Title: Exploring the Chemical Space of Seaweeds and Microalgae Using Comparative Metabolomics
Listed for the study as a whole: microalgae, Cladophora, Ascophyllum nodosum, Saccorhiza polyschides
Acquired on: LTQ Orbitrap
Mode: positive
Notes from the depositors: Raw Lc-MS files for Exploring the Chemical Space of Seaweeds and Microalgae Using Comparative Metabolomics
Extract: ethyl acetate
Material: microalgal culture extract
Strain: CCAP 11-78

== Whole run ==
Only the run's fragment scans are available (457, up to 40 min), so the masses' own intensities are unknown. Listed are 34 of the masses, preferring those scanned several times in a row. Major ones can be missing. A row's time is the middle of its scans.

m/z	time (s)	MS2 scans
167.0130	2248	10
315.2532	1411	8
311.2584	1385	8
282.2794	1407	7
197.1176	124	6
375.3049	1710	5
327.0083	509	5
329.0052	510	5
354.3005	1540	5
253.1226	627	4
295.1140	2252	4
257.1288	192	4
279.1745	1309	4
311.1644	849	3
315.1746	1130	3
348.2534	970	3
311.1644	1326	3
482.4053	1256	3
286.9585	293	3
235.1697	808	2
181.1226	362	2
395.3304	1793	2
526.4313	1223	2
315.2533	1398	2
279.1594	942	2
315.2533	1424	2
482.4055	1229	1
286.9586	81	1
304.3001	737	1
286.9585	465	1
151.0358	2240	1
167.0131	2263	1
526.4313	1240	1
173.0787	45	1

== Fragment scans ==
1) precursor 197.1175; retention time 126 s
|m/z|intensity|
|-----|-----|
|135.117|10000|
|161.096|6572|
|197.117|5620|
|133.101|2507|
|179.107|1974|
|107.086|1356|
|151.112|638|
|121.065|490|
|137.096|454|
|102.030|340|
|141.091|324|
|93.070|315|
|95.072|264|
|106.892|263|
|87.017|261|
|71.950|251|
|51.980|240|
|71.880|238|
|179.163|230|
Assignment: Level 3: C11H16O3 | [M+H]+ | Loliolide or isomer | CC1(C)CC(O)CC2(C)OC(=O)C=C12. (Organoheterocyclic compounds / Benzofurans)

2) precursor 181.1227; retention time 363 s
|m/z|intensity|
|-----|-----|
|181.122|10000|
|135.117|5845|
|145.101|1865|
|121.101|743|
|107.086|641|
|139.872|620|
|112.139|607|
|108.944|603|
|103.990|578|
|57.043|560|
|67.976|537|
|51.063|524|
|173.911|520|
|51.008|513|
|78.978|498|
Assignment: Losses from the precursor: 2 H2O to 145.101, CH2O2 to 135.117, C2H4O2 to 121.101. [M+H]+ of C11H16O2, probably Dihydroactinidiolide, CC1(C)CCCC2(C)OC(=O)C=C12. Class: Benzofurans. This scan alone may not settle the call.
Possible structures for C11H16O2 [M+H]+ (probability):
Dihydroactinidiolide, CC1(C)CCCC2(C)OC(=O)C=C12, p=0.75
not listed, p=0.25

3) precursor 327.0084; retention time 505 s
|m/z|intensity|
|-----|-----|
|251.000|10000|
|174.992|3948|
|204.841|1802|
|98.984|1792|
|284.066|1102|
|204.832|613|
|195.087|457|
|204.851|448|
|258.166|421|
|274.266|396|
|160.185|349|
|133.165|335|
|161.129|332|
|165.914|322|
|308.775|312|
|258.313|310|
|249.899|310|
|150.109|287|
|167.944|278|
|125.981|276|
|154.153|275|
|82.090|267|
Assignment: C9H19Cl3O4P+; most likely C9H18Cl3O4P as [M+H]+. No structure assigned. Class: Organic phosphoric acids and derivatives. This scan alone may not settle the call.
Possible structures for C9H18Cl3O4P [M+H]+ (probability):
Tris(1-chloro-2-propyl)phosphate, CC(CCl)OP(=O)(OC(C)CCl)OC(C)CCl, p=0.32
Tris(2-chloropropyl) phosphate, CC(Cl)COP(=O)(OCC(C)Cl)OCC(C)Cl, p=0.04
1-chloropropan-2-yl bis(3-chloropropyl) phosphate, CC(CCl)OP(=O)(OCCCCl)OCCCCl, p=0.03
not listed, p=0.61

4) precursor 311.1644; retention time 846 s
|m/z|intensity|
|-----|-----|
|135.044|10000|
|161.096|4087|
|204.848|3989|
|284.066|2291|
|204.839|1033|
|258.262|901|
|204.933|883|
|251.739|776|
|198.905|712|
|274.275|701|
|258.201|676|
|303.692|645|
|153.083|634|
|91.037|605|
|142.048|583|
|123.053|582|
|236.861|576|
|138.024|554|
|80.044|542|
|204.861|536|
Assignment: Fragments: 161.096 C11H13O+, 135.044 C8H7O2+. Tentatively Avobenzone, COc1ccc(C(=O)CC(=O)c2ccc(C(C)(C)C)cc2)cc1 or a related isomer (C20H22O3, [M+H]+). Class: Linear 1,3-diarylpropanoids.
Possible structures for C20H22O3 [M+H]+ (probability):
Avobenzone, COc1ccc(C(=O)CC(=O)c2ccc(C(C)(C)C)cc2)cc1, p=0.43
not listed, p=0.57

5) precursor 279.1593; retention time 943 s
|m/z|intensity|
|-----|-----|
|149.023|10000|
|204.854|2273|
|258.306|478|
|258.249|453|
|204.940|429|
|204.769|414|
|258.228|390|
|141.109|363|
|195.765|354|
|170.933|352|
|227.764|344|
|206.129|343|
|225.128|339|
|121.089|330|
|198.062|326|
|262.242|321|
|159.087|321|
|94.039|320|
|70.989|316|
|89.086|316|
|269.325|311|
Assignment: C16H23O4+; most likely C16H22O4 as [M+H]+. No structure assigned. Class: Benzene and substituted derivatives.
Possible structures for C16H22O4 [M+H]+ (probability):
Octyl hydrogen phthalate, CCCCCCCCOC(=O)c1ccccc1C(=O)O, p=0.04
Dibutyl phthalate, CCCCOC(=O)c1ccccc1C(=O)OCCCC, p=0.04
Diisobutyl phthalate, CC(C)COC(=O)c1ccccc1C(=O)OCC(C)C, p=0.04
not listed, p=0.88

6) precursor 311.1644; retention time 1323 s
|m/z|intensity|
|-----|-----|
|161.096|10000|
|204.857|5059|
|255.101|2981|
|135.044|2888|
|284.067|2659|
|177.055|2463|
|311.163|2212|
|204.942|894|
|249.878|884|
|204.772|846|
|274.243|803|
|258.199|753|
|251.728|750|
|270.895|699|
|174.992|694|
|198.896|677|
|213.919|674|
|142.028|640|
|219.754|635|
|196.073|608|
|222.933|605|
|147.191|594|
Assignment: Losses from the precursor: C4H8 to 255.101. Assigned product ions: 255.101 C16H15O3+, 161.096 C11H13O+. [M+H]+ of C20H22O3; best candidate, uncertain: Avobenzone, COc1ccc(C(=O)CC(=O)c2ccc(C(C)(C)C)cc2)cc1. Class: Linear 1,3-diarylpropanoids.
Possible structures for C20H22O3 [M+H]+ (probability):
Avobenzone, COc1ccc(C(=O)CC(=O)c2ccc(C(C)(C)C)cc2)cc1, p=0.61
COc1ccc(C(O)=CC(=O)c2ccc(C(C)(C)C)cc2)cc1, p=0.03
not listed, p=0.36

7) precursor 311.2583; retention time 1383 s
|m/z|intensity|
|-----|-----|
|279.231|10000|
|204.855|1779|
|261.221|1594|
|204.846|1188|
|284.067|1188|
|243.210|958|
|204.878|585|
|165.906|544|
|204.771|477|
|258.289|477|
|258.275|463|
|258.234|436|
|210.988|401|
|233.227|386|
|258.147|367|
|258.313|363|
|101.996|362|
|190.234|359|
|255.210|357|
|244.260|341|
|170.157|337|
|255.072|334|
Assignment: Losses from the precursor: CH4O to 279.231. C19H35O3+; most likely C19H34O3 as [M+H]+. No structure assigned.

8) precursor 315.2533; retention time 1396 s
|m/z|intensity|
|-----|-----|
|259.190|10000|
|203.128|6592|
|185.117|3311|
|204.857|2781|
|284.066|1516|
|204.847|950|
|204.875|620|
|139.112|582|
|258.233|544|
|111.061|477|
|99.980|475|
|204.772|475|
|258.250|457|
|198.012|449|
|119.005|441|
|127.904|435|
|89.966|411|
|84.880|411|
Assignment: Losses from the precursor: C4H8 to 259.190. Tentatively Dibutyl sebacate, CCCCOC(=O)CCCCCCCCC(=O)OCCCC or a related isomer (C18H34O4, [M+H]+). Class: Fatty Acyls. This scan alone may not settle the call.
Possible structures for C18H34O4 [M+H]+ (probability):
Dibutyl sebacate, CCCCOC(=O)CCCCCCCCC(=O)OCCCC, p=0.41
bis(2-methylpropyl) decanedioate, CC(C)COC(=O)CCCCCCCCC(=O)OCC(C)C, p=0.06
not listed, p=0.53

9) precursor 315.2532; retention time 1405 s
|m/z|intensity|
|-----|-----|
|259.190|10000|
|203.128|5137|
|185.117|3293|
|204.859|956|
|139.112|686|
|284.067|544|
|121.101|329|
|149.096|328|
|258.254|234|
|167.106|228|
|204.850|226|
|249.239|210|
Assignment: Tentative: Dibutyl sebacate (C18H34O4, [M+H]+), CCCCOC(=O)CCCCCCCCC(=O)OCCCC, or a close isomer. (Fatty Acyls)

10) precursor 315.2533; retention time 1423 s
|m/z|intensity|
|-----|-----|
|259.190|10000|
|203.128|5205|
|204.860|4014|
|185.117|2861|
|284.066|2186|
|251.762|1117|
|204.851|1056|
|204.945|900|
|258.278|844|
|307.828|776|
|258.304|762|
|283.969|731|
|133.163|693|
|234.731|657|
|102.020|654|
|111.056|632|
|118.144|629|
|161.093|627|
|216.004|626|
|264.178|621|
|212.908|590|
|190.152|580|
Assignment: Losses from the precursor: C4H8 to 259.190. Assigned product ions: 259.190 C14H27O4+, 203.128 C10H19O4+, 185.117 C10H17O3+. Tentatively Dibutyl sebacate, CCCCOC(=O)CCCCCCCCC(=O)OCCCC or a related isomer (C18H34O4, [M+H]+). Class: Fatty Acyls.
Possible structures for C18H34O4 [M+H]+ (probability):
Dibutyl sebacate, CCCCOC(=O)CCCCCCCCC(=O)OCCCC, p=0.43
10-octoxy-10-oxodecanoic acid, CCCCCCCCOC(=O)CCCCCCCCC(=O)O, p=0.05
not listed, p=0.52

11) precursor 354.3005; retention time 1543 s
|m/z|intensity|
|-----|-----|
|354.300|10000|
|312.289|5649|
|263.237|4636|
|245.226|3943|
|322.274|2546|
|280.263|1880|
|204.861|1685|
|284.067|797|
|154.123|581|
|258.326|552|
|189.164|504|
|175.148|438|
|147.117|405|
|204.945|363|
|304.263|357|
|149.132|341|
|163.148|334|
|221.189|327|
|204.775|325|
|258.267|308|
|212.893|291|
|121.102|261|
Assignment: Peaks explained: 312.289 C19H38NO2+, 263.237 C18H31O+. C21H40NO3+; most likely C21H39NO3 as [M+H]+. No structure assigned. Class: Fatty Acyls.

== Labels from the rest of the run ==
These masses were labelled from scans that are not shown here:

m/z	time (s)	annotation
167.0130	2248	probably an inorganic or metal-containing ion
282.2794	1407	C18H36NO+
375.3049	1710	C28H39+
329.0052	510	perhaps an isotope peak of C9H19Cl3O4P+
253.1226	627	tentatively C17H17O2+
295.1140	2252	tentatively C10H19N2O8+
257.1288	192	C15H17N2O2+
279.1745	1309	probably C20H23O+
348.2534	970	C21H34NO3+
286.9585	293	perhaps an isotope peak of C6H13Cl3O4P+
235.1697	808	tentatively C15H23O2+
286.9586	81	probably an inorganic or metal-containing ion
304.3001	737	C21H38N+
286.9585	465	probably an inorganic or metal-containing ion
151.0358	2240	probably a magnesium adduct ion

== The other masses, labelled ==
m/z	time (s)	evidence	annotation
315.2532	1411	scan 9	tentatively Dibutyl sebacate or an isomer, C18H34O4 [M+H]+, usually a lab contaminant
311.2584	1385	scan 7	probably C19H34O3 [M+H]+
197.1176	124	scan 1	tentatively Loliolide or an isomer, C11H16O3 [M+H]+
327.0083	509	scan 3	probably C9H18Cl3O4P [M+H]+
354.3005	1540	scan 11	probably C21H39NO3 [M+H]+
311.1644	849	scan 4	tentatively Avobenzone or an isomer, C20H22O3 [M+H]+
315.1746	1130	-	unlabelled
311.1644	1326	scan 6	tentatively Avobenzone, C20H22O3 [M+H]+
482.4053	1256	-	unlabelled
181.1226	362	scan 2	likely Dihydroactinidiolide, C11H16O2 [M+H]+
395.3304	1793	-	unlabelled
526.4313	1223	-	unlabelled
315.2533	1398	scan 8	tentatively Dibutyl sebacate or an isomer, C18H34O4 [M+H]+, usually a lab contaminant
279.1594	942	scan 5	probably C16H22O4 [M+H]+
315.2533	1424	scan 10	tentatively Dibutyl sebacate or an isomer, C18H34O4 [M+H]+, usually a lab contaminant
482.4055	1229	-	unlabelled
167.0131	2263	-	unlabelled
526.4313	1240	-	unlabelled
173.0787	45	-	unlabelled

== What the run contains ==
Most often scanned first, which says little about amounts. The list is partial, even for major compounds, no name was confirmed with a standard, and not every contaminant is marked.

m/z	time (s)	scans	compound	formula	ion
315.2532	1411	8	tentatively Dibutyl sebacate or an isomer, usually a lab contaminant	C18H34O4	[M+H]+
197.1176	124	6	tentatively Loliolide or an isomer	C11H16O3	[M+H]+
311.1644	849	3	tentatively Avobenzone or an isomer	C20H22O3	[M+H]+
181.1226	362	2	likely Dihydroactinidiolide	C11H16O2	[M+H]+